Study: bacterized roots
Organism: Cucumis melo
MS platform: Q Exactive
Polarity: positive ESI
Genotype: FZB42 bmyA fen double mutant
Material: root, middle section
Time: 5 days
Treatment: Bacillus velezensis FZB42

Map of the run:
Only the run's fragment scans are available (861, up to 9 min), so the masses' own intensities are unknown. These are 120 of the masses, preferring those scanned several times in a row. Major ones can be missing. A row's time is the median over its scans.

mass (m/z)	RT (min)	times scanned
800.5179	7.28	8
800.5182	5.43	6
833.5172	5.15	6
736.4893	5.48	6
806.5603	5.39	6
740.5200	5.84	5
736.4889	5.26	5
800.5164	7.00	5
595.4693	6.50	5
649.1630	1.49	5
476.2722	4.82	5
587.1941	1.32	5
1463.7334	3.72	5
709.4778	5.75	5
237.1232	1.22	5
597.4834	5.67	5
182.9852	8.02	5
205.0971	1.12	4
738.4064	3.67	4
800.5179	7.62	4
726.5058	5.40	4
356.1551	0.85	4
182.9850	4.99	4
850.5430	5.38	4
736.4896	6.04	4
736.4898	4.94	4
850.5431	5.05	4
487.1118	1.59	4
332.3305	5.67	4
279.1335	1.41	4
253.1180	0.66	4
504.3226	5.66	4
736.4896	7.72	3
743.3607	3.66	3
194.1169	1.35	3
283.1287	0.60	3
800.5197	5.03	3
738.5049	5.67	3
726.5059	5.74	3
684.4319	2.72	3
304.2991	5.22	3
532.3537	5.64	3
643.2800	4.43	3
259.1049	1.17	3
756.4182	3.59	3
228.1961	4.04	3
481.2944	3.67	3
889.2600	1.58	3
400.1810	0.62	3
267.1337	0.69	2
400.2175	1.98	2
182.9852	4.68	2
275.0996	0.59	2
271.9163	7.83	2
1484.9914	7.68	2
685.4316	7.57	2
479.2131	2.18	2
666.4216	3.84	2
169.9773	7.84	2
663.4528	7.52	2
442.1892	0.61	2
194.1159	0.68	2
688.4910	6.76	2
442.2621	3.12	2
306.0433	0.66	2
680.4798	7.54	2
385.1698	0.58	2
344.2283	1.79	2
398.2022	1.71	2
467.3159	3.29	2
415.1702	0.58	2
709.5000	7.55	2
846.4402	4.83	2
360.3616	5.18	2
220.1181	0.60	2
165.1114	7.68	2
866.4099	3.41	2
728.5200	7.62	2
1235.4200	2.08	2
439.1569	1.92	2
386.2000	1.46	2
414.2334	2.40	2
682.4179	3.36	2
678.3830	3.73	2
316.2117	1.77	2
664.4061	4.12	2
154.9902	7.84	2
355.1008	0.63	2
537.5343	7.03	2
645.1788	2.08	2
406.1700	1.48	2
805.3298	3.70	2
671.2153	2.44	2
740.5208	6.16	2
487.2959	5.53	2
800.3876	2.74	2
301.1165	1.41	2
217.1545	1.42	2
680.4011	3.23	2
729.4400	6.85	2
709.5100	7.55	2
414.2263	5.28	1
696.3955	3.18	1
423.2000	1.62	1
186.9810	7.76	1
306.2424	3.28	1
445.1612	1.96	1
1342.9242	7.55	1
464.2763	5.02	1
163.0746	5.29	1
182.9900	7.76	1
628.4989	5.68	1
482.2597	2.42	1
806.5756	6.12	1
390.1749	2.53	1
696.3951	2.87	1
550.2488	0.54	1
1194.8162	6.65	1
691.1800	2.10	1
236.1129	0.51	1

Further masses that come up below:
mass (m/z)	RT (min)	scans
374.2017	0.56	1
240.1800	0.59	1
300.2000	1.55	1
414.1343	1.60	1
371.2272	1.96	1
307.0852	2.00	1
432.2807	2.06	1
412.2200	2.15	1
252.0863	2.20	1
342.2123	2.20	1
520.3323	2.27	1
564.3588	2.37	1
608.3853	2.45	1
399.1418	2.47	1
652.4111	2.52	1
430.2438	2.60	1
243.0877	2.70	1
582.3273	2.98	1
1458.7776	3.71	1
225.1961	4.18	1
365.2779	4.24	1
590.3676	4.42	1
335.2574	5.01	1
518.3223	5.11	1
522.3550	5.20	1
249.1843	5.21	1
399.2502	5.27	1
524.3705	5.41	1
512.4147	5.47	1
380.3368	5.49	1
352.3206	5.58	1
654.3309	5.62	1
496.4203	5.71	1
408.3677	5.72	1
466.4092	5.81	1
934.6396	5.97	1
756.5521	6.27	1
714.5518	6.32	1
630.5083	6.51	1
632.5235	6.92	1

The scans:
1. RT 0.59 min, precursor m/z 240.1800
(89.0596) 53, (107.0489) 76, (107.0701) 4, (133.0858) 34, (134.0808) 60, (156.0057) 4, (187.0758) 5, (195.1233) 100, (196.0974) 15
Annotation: [M+NH4]+ of C10H22O5; best candidate, uncertain: 3,6,9,12-Tetraoxatetradecan-1-ol, CCOCCOCCOCCOCCO. Confidence 0.66. Class: Organooxygen compounds. A better scan would help confirm this.
Peaks:
  89.0596 C4H9O2+
  107.0489 C7H7O+
  107.0701 C4H11O3+
  195.1233 C8H19O5+ (C2H7N lost)
Chance of each structure for C10H22O5 [M+NH4]+:
  3,6,9,12-Tetraoxatetradecan-1-ol, CCOCCOCCOCCOCCO 0.66
  something else 0.34

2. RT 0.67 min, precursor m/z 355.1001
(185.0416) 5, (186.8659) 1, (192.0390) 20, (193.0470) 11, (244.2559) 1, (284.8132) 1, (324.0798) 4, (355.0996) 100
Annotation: [M+Na]+ of C14H20O9; a weak lead is Leonuriside A, COc1cc(O)cc(OC)c1OC1OC(CO)C(O)C(O)C1O or something close to it. Confidence 0.52. Class: Organooxygen compounds.
Peaks:
  185.0416 C6H10NaO5+
  192.0390 C8H9NaO4+•
  193.0470 C8H10NaO4+
  324.0798 C13H17NaO8+•
  355.0996 C14H20NaO9+ (precursor)
Chance of each structure for C14H20O9 [M+Na]+:
  Leonuriside A, COc1cc(O)cc(OC)c1OC1OC(CO)C(O)C(O)C1O 0.32
  Koaburaside, COc1cc(OC2OC(CO)C(O)C(O)C2O)cc(OC)c1O 0.16
  something else 0.52

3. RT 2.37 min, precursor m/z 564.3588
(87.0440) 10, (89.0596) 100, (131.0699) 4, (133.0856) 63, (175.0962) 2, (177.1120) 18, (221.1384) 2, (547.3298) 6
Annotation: Level 2: dodecaethylene glycol | C24H50O13 | [M+NH4]+ | O(CCOCCOCCOCCO)CCOCCOCCOCCOCCOCCOCCOCCO. Compound class: Organic oxygen compounds / Organooxygen compounds.
Peaks:
  87.0440 C4H7O2+
  89.0596 C4H9O2+ (piece *CCOCCO)
  131.0699 C6H11O3+
  133.0856 C6H13O3+ (piece *CCOCCOCCO)
  175.0962 C8H15O4+
  177.1120 C8H17O4+ (piece *CCOCCOCCOCCO)
  221.1384 C10H21O5+ (piece *CCOCCOCCOCCOCCO)
  547.3298 C24H51O13+ (NH3 lost)

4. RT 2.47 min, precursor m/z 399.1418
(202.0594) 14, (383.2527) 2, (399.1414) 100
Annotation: [M+Na]+ of C20H24O7; a weak lead is COc1cc(C(O)C(CO)Oc2ccc(C=CCO)cc2OC)ccc1O or something close to it. A better scan would help confirm this. Confidence 0.51.
Peaks:
  202.0594 C10H11NaO3+•
  399.1414 C20H24NaO7+ (precursor)
Chance of each structure for C20H24O7 [M+Na]+:
  COc1cc(C(O)C(CO)Oc2ccc(C=CCO)cc2OC)ccc1O 0.39
  something else 0.61

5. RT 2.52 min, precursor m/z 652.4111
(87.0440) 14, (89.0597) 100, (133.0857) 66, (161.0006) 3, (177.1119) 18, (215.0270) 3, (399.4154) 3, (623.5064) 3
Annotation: Likely HO-PEG14-OH, OCCOCCOCCOCCOCCOCCOCCOCCOCCOCCOCCOCCOCCOCCO (C28H58O15, [M+NH4]+). Confidence 0.86. Class: Organooxygen compounds.
Peaks:
  87.0440 C4H7O2+
  89.0597 C4H9O2+ (piece *CCOCCO)
  133.0857 C6H13O3+ (piece *CCOCCOCCO)
  177.1119 C8H17O4+ (piece *CCOCCOCCOCCO)
Chance of each structure for C28H58O15 [M+NH4]+:
  HO-PEG14-OH, OCCOCCOCCOCCOCCOCCOCCOCCOCCOCCOCCOCCOCCOCCO 0.86
  something else 0.14

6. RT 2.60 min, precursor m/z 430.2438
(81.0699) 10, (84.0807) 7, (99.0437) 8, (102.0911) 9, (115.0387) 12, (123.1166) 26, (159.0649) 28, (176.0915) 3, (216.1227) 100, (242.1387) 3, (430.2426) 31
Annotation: Likely COC(=O)CCC(=O)OCCN1C(C)(C)CC(OC(=O)CCC(=O)OC)CC1(C)C (C21H35NO8, [M+H]+). Confidence 0.78. Class: Carboxylic acids and derivatives.
Peaks:
  81.0699 C6H9+
  84.0807 C5H10N+ tetrahydropyridinium (piperidine type)
  99.0437 C5H7O2+
  102.0911 C5H12NO+
  115.0387 C5H7O3+ (piece *C(=O)CCC(=O)OC)
  123.1166 C9H15+
  159.0649 C7H11O4+ (piece *CCOC(=O)CCC(=O)OC)
  216.1227 C10H18NO4+
  430.2426 C21H36NO8+ (precursor)
Chance of each structure for C21H35NO8 [M+H]+:
  COC(=O)CCC(=O)OCCN1C(C)(C)CC(OC(=O)CCC(=O)OC)CC1(C)C 0.78
  something else 0.22

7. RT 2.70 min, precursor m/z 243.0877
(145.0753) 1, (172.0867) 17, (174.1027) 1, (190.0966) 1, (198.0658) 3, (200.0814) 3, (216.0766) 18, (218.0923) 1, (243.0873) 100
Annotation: [M+H]+, C12H10N4O2, Cc1cc2nc3nc(O)nc(O)c3nc2cc1C, lumichrome [level 2]. Class: Organoheterocyclic compounds > Pteridines and derivatives.
Peaks:
  172.0867 C10H10N3+ (C2HNO2 lost)
  198.0658 C11H8N3O+ (CH3NO lost)
  200.0814 C11H10N3O+ (HNCO lost)
  216.0766 C11H10N3O2+ (HCN lost)
  243.0873 C12H11N4O2+ (precursor)

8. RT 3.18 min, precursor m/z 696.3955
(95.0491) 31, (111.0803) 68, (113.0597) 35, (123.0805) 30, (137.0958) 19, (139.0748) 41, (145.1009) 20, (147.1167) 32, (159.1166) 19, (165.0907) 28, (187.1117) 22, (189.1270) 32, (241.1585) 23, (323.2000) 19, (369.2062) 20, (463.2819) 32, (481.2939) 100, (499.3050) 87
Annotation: Level 3: C36H54O12 | [M+NH4]+ | arvenin III or isomer | CC(C)(O)C=CC(=O)C(C)(O)C1C(O)CC2(C)C3CC=C4C(CC(OC5OC(CO)C(O)C(O)C5O)C(=O)C4(C)C)C3(C)C(=O)CC12C. Class: Steroids and steroid derivatives.
Peaks:
  95.0491 C6H7O+
  111.0803 C7H11O+
  113.0597 C6H9O2+
  123.0805 C8H11O+
  137.0958 C9H13O+
  139.0748 C8H11O2+
  145.1009 C11H13+
  147.1167 C11H15+
  159.1166 C12H15+
  187.1117 C13H15O+
  189.1270 C13H17O+
  241.1585 C17H21O+
  369.2062 C23H29O4+
  499.3050 C30H43O6+

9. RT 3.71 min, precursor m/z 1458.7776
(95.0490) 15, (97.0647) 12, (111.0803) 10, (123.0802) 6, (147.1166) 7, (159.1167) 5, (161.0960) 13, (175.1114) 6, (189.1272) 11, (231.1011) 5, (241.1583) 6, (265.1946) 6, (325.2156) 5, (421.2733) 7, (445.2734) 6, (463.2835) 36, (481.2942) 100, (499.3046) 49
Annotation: [2M+NH4]+ of C38H56O13; a weak lead is Cucurbitacin B 2-O-beta-D-glucoside, CC(=O)OC(C)(C)C=CC(=O)C(C)(O)C1C(O)CC2(C)C3CC=C4C(CC(OC5OC(CO)C(O)C(O)C5O)C(=O)C4(C)C)C3(C)C(=O)CC12C or something close to it. Confidence 0.69. Class: Steroids and steroid derivatives. This ion alone may not settle the call.
Peaks:
  95.0490 C6H7O+
  97.0647 C6H9O+
  111.0803 C7H11O+
  123.0802 C8H11O+
  147.1166 C11H15+
  159.1167 C12H15+
  161.0960 C11H13O+
  175.1114 C12H15O+
  189.1272 C13H17O+
  231.1011 C14H15O3+
  241.1583 C17H21O+
  265.1946 C20H25+
  325.2156 C22H29O2+
  421.2733 C28H37O3+
  445.2734 C30H37O3+
  463.2835 C30H39O4+
  481.2942 C30H41O5+
  499.3046 C30H43O6+

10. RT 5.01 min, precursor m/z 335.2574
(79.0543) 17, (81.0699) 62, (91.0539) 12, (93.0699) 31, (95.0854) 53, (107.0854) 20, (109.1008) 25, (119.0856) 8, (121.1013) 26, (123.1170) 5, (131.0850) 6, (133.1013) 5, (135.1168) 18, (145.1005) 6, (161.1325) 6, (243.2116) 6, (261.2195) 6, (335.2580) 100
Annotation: Tentatively the lipid MG 18:3 (C21H36O4, [M+H-H2O]+). Confidence 0.69.
Peaks:
  79.0543 C6H7+
  81.0699 C6H9+
  91.0539 C7H7+
  93.0699 C7H9+
  95.0854 C7H11+
  107.0854 C8H11+
  109.1008 C8H13+
  119.0856 C9H11+
  121.1013 C9H13+
  123.1170 C9H15+
  131.0850 C10H11+
  133.1013 C10H13+
  135.1168 C10H15+
  145.1005 C11H13+
  161.1325 C12H17+
  335.2580 C21H35O3+ (precursor)

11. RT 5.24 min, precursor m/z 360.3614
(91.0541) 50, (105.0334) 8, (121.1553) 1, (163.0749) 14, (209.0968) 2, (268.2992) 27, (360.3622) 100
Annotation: Cetalkonium, CCCCCCCCCCCCCCCC[N+](C)(C)Cc1ccccc1 or a close isomer (C25H46N, [M]+). Confidence 0.91. Class: Benzene and substituted derivatives.
Peaks:
  91.0541 C7H7+
  268.2992 C18H38N+ (C7H8 lost)
  360.3622 C25H46N+ (precursor)
Chance of each structure for C25H46N [M]+:
  Cetalkonium, CCCCCCCCCCCCCCCC[N+](C)(C)Cc1ccccc1 0.46
  something else 0.54

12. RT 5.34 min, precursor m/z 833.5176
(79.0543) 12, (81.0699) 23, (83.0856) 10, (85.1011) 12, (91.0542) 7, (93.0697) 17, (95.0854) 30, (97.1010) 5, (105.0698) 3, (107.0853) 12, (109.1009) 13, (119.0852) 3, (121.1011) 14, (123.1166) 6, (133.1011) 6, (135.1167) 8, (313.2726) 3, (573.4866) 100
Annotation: Tentatively the lipid PI 34:3 (C43H77O13P, [M+H]+). Confidence 0.53.
Peaks:
  79.0543 C6H7+
  81.0699 C6H9+
  83.0856 C6H11+
  85.1011 C6H13+
  91.0542 C7H7+
  93.0697 C7H9+
  95.0854 C7H11+
  97.1010 C7H13+
  107.0853 C8H11+
  109.1009 C8H13+
  121.1011 C9H13+
  123.1166 C9H15+
  133.1011 C10H13+
  135.1167 C10H15+
  573.4866 C37H65O4+

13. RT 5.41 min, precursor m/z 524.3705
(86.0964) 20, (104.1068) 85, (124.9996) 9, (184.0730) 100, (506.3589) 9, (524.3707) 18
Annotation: LPC 18:0, C26H54NO7P, [M+H]+; lysophosphatidylcholine by its class-specific fragments.
Peaks:
  86.0964 C5H12N+
  104.1068 C5H14NO+
  124.9996 C2H6O4P+
  184.0730 C5H15NO4P+
  506.3589 C26H53NO6P+ (H2O lost)
  524.3707 C26H55NO7P+ (precursor)

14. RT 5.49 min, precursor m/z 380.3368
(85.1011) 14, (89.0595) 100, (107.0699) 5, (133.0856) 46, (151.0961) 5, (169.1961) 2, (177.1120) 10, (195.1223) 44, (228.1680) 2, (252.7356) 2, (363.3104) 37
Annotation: [M+NH4]+ of C20H42O5; probably 3,6,9,12-Tetraoxatetracosan-1-ol, CCCCCCCCCCCCOCCOCCOCCOCCO or a near isomer. Confidence 0.83. Class: Organooxygen compounds.
Peaks:
  85.1011 C6H13+
  107.0699 C4H11O3+
  151.0961 C6H15O4+
  195.1223 C8H19O5+
  363.3104 C20H43O5+ (NH3 lost)

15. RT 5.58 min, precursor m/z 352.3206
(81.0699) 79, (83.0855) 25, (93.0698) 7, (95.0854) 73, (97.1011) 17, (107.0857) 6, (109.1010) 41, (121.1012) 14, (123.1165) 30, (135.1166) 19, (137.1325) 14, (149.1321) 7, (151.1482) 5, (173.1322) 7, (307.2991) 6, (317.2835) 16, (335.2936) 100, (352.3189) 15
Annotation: Tentatively the lipid FA 22:3 (C22H38O2, [M+NH4]+). Confidence 0.54.
Peaks:
  81.0699 C6H9+
  83.0855 C6H11+
  93.0698 C7H9+
  95.0854 C7H11+
  97.1011 C7H13+
  107.0857 C8H11+
  109.1010 C8H13+
  121.1012 C9H13+
  123.1165 C9H15+
  135.1166 C10H15+
  137.1325 C10H17+
  149.1321 C11H17+
  151.1482 C11H19+
  173.1322 C13H17+
  307.2991 C21H39O+ (CH3NO lost)
  317.2835 C22H37O+ (H2O + NH3 lost)
  335.2936 C22H39O2+ (NH3 lost)
  352.3189 C22H42NO2+ (precursor)

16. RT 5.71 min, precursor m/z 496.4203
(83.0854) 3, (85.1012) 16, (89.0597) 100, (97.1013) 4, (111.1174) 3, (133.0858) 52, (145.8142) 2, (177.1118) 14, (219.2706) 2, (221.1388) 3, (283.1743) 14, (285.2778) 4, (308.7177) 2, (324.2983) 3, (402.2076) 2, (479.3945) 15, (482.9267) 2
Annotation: [M+NH4]+ of C26H54O7; a weak lead is 3,6,9,12,15,18-Hexaoxadotriacontan-1-ol, CCCCCCCCCCCCCCOCCOCCOCCOCCOCCOCCO or something close to it. Confidence 0.56. Class: Organooxygen compounds.
Peaks:
  85.1012 C6H13+
  283.1743 C12H27O7+
  479.3945 C26H55O7+ (NH3 lost)

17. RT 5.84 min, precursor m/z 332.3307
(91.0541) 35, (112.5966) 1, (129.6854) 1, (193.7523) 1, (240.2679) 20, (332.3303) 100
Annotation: Benzyl-dimethyl-tetradecylammonium, CCCCCCCCCCCCCC[N+](C)(C)Cc1ccccc1 or a close isomer (C23H42N, [M]+). Confidence 0.97. Class: Benzene and substituted derivatives.
Peaks:
  91.0541 C7H7+
  240.2679 C16H34N+ (C7H8 lost)
  332.3303 C23H42N+ (precursor)

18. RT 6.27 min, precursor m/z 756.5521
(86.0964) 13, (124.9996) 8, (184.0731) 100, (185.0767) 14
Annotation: PC 34:3, C42H78NO8P, [M+H]+; phosphatidylcholine by its class-specific fragments.
Peaks:
  86.0964 C5H12N+
  124.9996 C2H6O4P+
  184.0731 C5H15NO4P+

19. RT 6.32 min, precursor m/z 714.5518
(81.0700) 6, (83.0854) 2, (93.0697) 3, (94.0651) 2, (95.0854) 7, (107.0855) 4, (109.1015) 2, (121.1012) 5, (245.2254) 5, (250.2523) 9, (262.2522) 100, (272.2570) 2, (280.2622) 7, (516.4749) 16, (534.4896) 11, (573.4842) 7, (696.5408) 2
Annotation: Tentatively the lipid HexCer 34:2;O3 (C40H75NO9, [M+H]+). Confidence 0.63.
Peaks:
  81.0700 C6H9+
  95.0854 C7H11+
  107.0855 C8H11+
  121.1012 C9H13+
  245.2254 C18H29+
  250.2523 C17H32N+
  262.2522 C18H32N+
  280.2622 C18H34NO+
  516.4749 C34H62NO2+
  534.4896 C34H64NO3+

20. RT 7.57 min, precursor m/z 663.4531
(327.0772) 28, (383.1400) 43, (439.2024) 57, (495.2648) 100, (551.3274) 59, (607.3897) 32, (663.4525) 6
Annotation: Tris(2,4-di-tert-butylphenyl)phosphate, C42H63O4P, [M+H]+, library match (level 2). SMILES CC(C)(C)c1ccc(OP(=O)(Oc2ccc(C(C)(C)C)cc2C(C)(C)C)Oc2ccc(C(C)(C)C)cc2C(C)(C)C)c(C(C)(C)C)c1. Class: Organic phosphoric acids and derivatives.
Peaks:
  383.1400 C22H24O4P+
  439.2024 C26H32O4P+
  495.2648 C30H40O4P+
  551.3274 C34H48O4P+
  607.3897 C38H56O4P+ (C4H8 lost)
  663.4525 C42H64O4P+ (precursor)

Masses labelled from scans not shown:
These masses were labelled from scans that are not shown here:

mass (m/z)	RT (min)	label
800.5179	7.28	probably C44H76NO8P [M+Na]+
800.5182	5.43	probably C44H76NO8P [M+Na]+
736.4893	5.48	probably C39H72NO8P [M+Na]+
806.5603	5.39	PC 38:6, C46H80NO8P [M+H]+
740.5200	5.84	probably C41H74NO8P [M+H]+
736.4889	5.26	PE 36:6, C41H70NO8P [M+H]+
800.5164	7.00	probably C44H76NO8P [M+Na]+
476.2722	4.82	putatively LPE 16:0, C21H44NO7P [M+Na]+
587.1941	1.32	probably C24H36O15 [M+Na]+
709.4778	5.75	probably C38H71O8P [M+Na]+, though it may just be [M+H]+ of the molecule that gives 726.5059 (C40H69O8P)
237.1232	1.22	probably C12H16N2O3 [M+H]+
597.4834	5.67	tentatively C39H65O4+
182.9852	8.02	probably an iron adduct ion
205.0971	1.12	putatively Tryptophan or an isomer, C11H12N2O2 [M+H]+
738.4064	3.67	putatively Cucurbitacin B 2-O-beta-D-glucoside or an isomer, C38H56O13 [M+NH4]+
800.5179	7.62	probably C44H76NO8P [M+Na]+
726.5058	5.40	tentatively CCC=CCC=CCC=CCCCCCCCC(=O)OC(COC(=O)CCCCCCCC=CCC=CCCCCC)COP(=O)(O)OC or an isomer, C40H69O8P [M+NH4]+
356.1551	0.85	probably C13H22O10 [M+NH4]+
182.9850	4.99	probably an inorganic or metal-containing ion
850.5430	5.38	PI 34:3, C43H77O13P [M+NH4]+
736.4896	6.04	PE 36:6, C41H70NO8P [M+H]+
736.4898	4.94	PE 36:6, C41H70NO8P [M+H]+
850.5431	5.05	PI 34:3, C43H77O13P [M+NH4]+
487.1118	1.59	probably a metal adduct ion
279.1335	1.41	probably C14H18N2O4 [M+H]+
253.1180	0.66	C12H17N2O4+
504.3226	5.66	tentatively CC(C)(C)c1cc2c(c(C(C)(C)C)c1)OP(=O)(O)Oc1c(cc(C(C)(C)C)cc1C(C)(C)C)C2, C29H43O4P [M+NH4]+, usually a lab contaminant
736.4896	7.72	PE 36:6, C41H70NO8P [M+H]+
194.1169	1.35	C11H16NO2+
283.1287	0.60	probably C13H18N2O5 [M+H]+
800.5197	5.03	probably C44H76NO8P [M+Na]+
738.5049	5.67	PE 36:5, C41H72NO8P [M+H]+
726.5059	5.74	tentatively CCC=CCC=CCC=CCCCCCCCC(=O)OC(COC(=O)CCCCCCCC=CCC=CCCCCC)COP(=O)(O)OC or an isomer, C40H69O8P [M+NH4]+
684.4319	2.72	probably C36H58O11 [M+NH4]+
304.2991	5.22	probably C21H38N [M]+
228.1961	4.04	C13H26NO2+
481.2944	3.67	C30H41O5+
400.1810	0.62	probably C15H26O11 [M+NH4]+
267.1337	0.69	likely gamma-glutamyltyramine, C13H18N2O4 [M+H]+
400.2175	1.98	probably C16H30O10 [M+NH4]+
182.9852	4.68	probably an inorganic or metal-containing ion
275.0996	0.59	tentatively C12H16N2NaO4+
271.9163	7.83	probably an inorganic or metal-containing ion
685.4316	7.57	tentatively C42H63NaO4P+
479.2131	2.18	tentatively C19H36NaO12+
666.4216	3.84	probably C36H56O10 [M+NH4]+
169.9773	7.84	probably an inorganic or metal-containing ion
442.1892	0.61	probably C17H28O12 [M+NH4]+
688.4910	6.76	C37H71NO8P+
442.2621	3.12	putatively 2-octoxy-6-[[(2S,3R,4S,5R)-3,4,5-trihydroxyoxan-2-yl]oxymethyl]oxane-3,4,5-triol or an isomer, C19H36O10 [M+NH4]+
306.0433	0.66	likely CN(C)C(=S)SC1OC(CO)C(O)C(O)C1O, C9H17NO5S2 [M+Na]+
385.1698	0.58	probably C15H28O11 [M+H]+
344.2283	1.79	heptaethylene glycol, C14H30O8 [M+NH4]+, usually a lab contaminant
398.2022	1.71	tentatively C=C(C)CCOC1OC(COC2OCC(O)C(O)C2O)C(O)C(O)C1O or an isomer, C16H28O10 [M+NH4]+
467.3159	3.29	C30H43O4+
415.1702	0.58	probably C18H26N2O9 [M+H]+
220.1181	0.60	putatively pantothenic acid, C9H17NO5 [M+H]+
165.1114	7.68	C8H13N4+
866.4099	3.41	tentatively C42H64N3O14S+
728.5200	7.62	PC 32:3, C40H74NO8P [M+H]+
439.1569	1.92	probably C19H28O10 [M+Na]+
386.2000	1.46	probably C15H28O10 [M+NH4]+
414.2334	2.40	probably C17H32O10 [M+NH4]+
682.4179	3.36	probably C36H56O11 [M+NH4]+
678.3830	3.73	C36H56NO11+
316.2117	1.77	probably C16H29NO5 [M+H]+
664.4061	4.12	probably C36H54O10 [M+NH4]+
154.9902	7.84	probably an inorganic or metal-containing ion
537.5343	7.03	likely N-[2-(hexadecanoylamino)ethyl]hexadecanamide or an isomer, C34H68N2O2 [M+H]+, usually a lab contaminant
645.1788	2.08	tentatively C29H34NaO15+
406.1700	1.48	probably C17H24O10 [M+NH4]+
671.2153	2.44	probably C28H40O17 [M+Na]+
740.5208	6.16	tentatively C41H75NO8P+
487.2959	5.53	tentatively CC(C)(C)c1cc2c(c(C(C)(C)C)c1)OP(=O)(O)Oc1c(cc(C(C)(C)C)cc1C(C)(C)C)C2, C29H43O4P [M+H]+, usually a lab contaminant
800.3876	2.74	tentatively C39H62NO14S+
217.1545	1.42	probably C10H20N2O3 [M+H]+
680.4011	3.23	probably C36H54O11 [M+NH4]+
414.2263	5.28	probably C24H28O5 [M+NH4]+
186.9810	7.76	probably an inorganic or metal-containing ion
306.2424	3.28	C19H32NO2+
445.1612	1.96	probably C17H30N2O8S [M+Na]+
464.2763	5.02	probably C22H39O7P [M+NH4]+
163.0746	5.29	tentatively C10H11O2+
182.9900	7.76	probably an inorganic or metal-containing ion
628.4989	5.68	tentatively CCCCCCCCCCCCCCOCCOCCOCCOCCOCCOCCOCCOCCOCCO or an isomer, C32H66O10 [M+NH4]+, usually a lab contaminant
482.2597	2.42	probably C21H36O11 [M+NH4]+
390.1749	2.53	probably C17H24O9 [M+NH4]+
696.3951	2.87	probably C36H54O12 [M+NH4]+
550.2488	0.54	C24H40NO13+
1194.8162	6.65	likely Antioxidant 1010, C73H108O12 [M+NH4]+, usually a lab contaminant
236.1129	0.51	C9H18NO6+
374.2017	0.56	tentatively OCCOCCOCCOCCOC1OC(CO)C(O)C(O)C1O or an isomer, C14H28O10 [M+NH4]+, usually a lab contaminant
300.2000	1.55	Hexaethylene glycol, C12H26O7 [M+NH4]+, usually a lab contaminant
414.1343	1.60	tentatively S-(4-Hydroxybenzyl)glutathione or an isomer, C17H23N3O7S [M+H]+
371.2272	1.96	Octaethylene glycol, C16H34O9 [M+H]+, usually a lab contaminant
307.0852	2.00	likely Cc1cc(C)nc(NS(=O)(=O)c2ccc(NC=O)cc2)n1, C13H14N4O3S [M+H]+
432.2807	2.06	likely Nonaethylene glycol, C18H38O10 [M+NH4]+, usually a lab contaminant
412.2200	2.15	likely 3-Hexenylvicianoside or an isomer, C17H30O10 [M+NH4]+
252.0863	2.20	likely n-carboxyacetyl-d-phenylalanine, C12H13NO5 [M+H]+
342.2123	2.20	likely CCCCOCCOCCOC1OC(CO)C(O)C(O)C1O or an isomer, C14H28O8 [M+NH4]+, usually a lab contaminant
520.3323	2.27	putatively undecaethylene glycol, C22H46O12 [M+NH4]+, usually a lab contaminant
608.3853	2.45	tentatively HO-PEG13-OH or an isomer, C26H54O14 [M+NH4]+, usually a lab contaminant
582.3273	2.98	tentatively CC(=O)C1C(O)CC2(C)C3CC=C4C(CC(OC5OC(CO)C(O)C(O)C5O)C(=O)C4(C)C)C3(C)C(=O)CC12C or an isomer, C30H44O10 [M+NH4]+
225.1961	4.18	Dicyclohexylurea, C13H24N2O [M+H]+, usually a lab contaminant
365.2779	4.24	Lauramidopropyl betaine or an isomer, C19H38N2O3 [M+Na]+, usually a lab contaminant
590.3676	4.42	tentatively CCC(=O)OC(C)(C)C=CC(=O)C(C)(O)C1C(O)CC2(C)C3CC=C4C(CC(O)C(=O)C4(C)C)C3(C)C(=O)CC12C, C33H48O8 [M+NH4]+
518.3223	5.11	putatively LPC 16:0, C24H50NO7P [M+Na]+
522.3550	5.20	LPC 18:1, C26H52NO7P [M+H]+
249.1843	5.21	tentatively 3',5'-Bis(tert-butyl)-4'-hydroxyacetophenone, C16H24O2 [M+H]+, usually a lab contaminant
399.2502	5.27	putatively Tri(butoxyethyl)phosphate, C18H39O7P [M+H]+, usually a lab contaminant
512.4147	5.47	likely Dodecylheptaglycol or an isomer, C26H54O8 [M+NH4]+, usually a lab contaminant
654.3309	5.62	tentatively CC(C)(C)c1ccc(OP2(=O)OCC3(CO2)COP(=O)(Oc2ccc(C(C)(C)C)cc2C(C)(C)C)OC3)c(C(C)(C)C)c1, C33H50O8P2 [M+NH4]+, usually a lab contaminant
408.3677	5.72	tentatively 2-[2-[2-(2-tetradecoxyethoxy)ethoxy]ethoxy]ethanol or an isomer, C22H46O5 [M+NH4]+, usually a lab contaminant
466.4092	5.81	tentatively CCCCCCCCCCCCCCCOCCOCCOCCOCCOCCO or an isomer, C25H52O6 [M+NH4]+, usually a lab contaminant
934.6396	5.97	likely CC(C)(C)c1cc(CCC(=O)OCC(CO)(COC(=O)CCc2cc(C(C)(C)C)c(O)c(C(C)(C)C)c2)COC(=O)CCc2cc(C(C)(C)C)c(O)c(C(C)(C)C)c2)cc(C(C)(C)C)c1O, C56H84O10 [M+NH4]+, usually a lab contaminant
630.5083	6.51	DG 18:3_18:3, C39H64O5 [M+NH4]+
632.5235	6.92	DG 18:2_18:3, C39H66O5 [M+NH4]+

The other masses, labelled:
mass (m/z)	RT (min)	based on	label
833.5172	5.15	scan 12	tentatively PI 34:3, C43H77O13P [M+H]+
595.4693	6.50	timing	probably [M+H-H2O]+ of the molecule that gives 630.5083 (DG 18:3_18:3)
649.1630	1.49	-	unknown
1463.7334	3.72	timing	probably [2M+Na]+ of the molecule that gives 738.4064 (putatively Cucurbitacin B 2-O-beta-D-glucoside or an isomer)
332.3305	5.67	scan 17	Benzyl-dimethyl-tetradecylammonium or an isomer, C23H42N [M]+, usually a lab contaminant
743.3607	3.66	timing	probably [M+Na]+ of the molecule that gives 738.4064 (putatively Cucurbitacin B 2-O-beta-D-glucoside or an isomer)
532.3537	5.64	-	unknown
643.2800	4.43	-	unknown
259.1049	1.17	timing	probably [M+Na]+ of the molecule that gives 237.1232 (C12H16N2O3)
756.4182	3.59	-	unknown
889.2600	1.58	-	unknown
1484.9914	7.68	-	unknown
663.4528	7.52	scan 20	putatively Tris(2,4-di-tert-butylphenyl)phosphate, C42H63O4P [M+H]+, usually a lab contaminant
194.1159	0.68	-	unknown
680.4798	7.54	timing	probably [M+NH4]+ of the molecule that gives 663.4528 (putatively Tris(2,4-di-tert-butylphenyl)phosphate), usually a lab contaminant
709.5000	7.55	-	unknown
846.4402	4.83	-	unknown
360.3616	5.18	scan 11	Cetalkonium or an isomer, C25H46N [M]+, usually a lab contaminant
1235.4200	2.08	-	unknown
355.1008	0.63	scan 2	tentatively Leonuriside A or an isomer, C14H20O9 [M+Na]+
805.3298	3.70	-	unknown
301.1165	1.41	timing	probably [M+Na]+ of the molecule that gives 279.1335 (C14H18N2O4)
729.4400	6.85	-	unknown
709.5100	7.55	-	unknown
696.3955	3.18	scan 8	tentatively arvenin III or an isomer, C36H54O12 [M+NH4]+
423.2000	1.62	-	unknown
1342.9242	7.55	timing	probably [2M+NH4]+ of the molecule that gives 663.4528 (putatively Tris(2,4-di-tert-butylphenyl)phosphate), usually a lab contaminant
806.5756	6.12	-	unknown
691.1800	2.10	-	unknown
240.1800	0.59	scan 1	tentatively 3,6,9,12-Tetraoxatetradecan-1-ol, C10H22O5 [M+NH4]+, usually a lab contaminant
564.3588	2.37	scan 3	putatively dodecaethylene glycol, C24H50O13 [M+NH4]+, usually a lab contaminant
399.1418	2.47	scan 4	tentatively COc1cc(C(O)C(CO)Oc2ccc(C=CCO)cc2OC)ccc1O or an isomer, C20H24O7 [M+Na]+
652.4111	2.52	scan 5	likely HO-PEG14-OH, C28H58O15 [M+NH4]+, usually a lab contaminant
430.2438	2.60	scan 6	likely COC(=O)CCC(=O)OCCN1C(C)(C)CC(OC(=O)CCC(=O)OC)CC1(C)C, C21H35NO8 [M+H]+, usually a lab contaminant
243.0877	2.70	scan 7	putatively lumichrome, C12H10N4O2 [M+H]+
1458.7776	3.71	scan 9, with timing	probably [2M+NH4]+ of the molecule that gives 738.4064 (putatively Cucurbitacin B 2-O-beta-D-glucoside or an isomer)
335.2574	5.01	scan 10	tentatively MG 18:3, C21H36O4 [M+H-H2O]+
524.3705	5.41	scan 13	LPC 18:0, C26H54NO7P [M+H]+
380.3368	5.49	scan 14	likely 3,6,9,12-Tetraoxatetracosan-1-ol or an isomer, C20H42O5 [M+NH4]+, usually a lab contaminant
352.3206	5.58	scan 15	tentatively FA 22:3, C22H38O2 [M+NH4]+
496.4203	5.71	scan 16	tentatively 3,6,9,12,15,18-Hexaoxadotriacontan-1-ol or an isomer, C26H54O7 [M+NH4]+, usually a lab contaminant
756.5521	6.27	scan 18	PC 34:3, C42H78NO8P [M+H]+
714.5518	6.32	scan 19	tentatively HexCer 34:2;O3, C40H75NO9 [M+H]+

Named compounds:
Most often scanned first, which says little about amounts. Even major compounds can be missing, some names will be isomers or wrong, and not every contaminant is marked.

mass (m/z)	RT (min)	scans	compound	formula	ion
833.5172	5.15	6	tentatively PI 34:3	C43H77O13P	[M+H]+
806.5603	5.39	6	PC 38:6	C46H80NO8P	[M+H]+
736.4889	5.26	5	PE 36:6	C41H70NO8P	[M+H]+
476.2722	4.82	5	putatively LPE 16:0	C21H44NO7P	[M+Na]+
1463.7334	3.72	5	putatively Cucurbitacin B 2-O-beta-D-glucoside or an isomer	C38H56O13	probably [2M+Na]+
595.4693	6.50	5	DG 18:3_18:3	C39H64O5	probably [M+H-H2O]+
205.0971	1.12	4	putatively Tryptophan or an isomer	C11H12N2O2	[M+H]+
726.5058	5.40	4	tentatively CCC=CCC=CCC=CCCCCCCCC(=O)OC(COC(=O)CCCCCCCC=CCC=CCCCCC)COP(=O)(O)OC or an isomer	C40H69O8P	[M+NH4]+
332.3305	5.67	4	Benzyl-dimethyl-tetradecylammonium or an isomer, usually a lab contaminant	C23H42N	[M]+
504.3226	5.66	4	tentatively CC(C)(C)c1cc2c(c(C(C)(C)C)c1)OP(=O)(O)Oc1c(cc(C(C)(C)C)cc1C(C)(C)C)C2, usually a lab contaminant	C29H43O4P	[M+NH4]+
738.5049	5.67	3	PE 36:5	C41H72NO8P	[M+H]+
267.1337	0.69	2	likely gamma-glutamyltyramine	C13H18N2O4	[M+H]+
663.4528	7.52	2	putatively Tris(2,4-di-tert-butylphenyl)phosphate, usually a lab contaminant	C42H63O4P	[M+H]+
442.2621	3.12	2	putatively 2-octoxy-6-[[(2S,3R,4S,5R)-3,4,5-trihydroxyoxan-2-yl]oxymethyl]oxane-3,4,5-triol or an isomer	C19H36O10	[M+NH4]+
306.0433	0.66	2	likely CN(C)C(=S)SC1OC(CO)C(O)C(O)C1O	C9H17NO5S2	[M+Na]+
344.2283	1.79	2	heptaethylene glycol, usually a lab contaminant	C14H30O8	[M+NH4]+
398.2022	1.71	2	tentatively C=C(C)CCOC1OC(COC2OCC(O)C(O)C2O)C(O)C(O)C1O or an isomer	C16H28O10	[M+NH4]+
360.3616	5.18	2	Cetalkonium or an isomer, usually a lab contaminant	C25H46N	[M]+
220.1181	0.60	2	putatively pantothenic acid	C9H17NO5	[M+H]+
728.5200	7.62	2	PC 32:3	C40H74NO8P	[M+H]+
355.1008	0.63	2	tentatively Leonuriside A or an isomer	C14H20O9	[M+Na]+
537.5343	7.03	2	likely N-[2-(hexadecanoylamino)ethyl]hexadecanamide or an isomer, usually a lab contaminant	C34H68N2O2	[M+H]+
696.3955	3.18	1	tentatively arvenin III or an isomer	C36H54O12	[M+NH4]+
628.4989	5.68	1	tentatively CCCCCCCCCCCCCCOCCOCCOCCOCCOCCOCCOCCOCCOCCO or an isomer, usually a lab contaminant	C32H66O10	[M+NH4]+
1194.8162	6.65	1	likely Antioxidant 1010, usually a lab contaminant	C73H108O12	[M+NH4]+
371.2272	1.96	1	Octaethylene glycol, usually a lab contaminant	C16H34O9	[M+H]+
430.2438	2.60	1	likely COC(=O)CCC(=O)OCCN1C(C)(C)CC(OC(=O)CCC(=O)OC)CC1(C)C, usually a lab contaminant	C21H35NO8	[M+H]+
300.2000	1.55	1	Hexaethylene glycol, usually a lab contaminant	C12H26O7	[M+NH4]+
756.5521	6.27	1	PC 34:3	C42H78NO8P	[M+H]+
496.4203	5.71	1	tentatively 3,6,9,12,15,18-Hexaoxadotriacontan-1-ol or an isomer, usually a lab contaminant	C26H54O7	[M+NH4]+
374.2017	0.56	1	tentatively OCCOCCOCCOCCOC1OC(CO)C(O)C(O)C1O or an isomer, usually a lab contaminant	C14H28O10	[M+NH4]+
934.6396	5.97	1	likely CC(C)(C)c1cc(CCC(=O)OCC(CO)(COC(=O)CCc2cc(C(C)(C)C)c(O)c(C(C)(C)C)c2)COC(=O)CCc2cc(C(C)(C)C)c(O)c(C(C)(C)C)c2)cc(C(C)(C)C)c1O, usually a lab contaminant	C56H84O10	[M+NH4]+
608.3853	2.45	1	tentatively HO-PEG13-OH or an isomer, usually a lab contaminant	C26H54O14	[M+NH4]+
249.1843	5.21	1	tentatively 3',5'-Bis(tert-butyl)-4'-hydroxyacetophenone, usually a lab contaminant	C16H24O2	[M+H]+
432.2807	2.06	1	likely Nonaethylene glycol, usually a lab contaminant	C18H38O10	[M+NH4]+
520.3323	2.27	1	putatively undecaethylene glycol, usually a lab contaminant	C22H46O12	[M+NH4]+
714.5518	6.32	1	tentatively HexCer 34:2;O3	C40H75NO9	[M+H]+
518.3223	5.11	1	putatively LPC 16:0	C24H50NO7P	[M+Na]+
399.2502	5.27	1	putatively Tri(butoxyethyl)phosphate, usually a lab contaminant	C18H39O7P	[M+H]+
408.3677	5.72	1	tentatively 2-[2-[2-(2-tetradecoxyethoxy)ethoxy]ethoxy]ethanol or an isomer, usually a lab contaminant	C22H46O5	[M+NH4]+
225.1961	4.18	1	Dicyclohexylurea, usually a lab contaminant	C13H24N2O	[M+H]+
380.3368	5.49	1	likely 3,6,9,12-Tetraoxatetracosan-1-ol or an isomer, usually a lab contaminant	C20H42O5	[M+NH4]+
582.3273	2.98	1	tentatively CC(=O)C1C(O)CC2(C)C3CC=C4C(CC(OC5OC(CO)C(O)C(O)C5O)C(=O)C4(C)C)C3(C)C(=O)CC12C or an isomer	C30H44O10	[M+NH4]+
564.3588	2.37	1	putatively dodecaethylene glycol, usually a lab contaminant	C24H50O13	[M+NH4]+
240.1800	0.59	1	tentatively 3,6,9,12-Tetraoxatetradecan-1-ol, usually a lab contaminant	C10H22O5	[M+NH4]+
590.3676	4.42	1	tentatively CCC(=O)OC(C)(C)C=CC(=O)C(C)(O)C1C(O)CC2(C)C3CC=C4C(CC(O)C(=O)C4(C)C)C3(C)C(=O)CC12C	C33H48O8	[M+NH4]+
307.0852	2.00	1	likely Cc1cc(C)nc(NS(=O)(=O)c2ccc(NC=O)cc2)n1	C13H14N4O3S	[M+H]+
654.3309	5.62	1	tentatively CC(C)(C)c1ccc(OP2(=O)OCC3(CO2)COP(=O)(Oc2ccc(C(C)(C)C)cc2C(C)(C)C)OC3)c(C(C)(C)C)c1, usually a lab contaminant	C33H50O8P2	[M+NH4]+
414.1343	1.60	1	tentatively S-(4-Hydroxybenzyl)glutathione or an isomer	C17H23N3O7S	[M+H]+
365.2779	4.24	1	Lauramidopropyl betaine or an isomer, usually a lab contaminant	C19H38N2O3	[M+Na]+
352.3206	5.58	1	tentatively FA 22:3	C22H38O2	[M+NH4]+
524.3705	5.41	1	LPC 18:0	C26H54NO7P	[M+H]+
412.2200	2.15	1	likely 3-Hexenylvicianoside or an isomer	C17H30O10	[M+NH4]+
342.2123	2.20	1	likely CCCCOCCOCCOC1OC(CO)C(O)C(O)C1O or an isomer, usually a lab contaminant	C14H28O8	[M+NH4]+
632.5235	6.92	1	DG 18:2_18:3	C39H66O5	[M+NH4]+
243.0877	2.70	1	putatively lumichrome	C12H10N4O2	[M+H]+
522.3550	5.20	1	LPC 18:1	C26H52NO7P	[M+H]+
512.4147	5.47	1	likely Dodecylheptaglycol or an isomer, usually a lab contaminant	C26H54O8	[M+NH4]+
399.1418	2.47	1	tentatively COc1cc(C(O)C(CO)Oc2ccc(C=CCO)cc2OC)ccc1O or an isomer	C20H24O7	[M+Na]+
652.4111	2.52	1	likely HO-PEG14-OH, usually a lab contaminant	C28H58O15	[M+NH4]+
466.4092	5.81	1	tentatively CCCCCCCCCCCCCCCOCCOCCOCCOCCOCCO or an isomer, usually a lab contaminant	C25H52O6	[M+NH4]+
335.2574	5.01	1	tentatively MG 18:3	C21H36O4	[M+H-H2O]+
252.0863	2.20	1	likely n-carboxyacetyl-d-phenylalanine	C12H13NO5	[M+H]+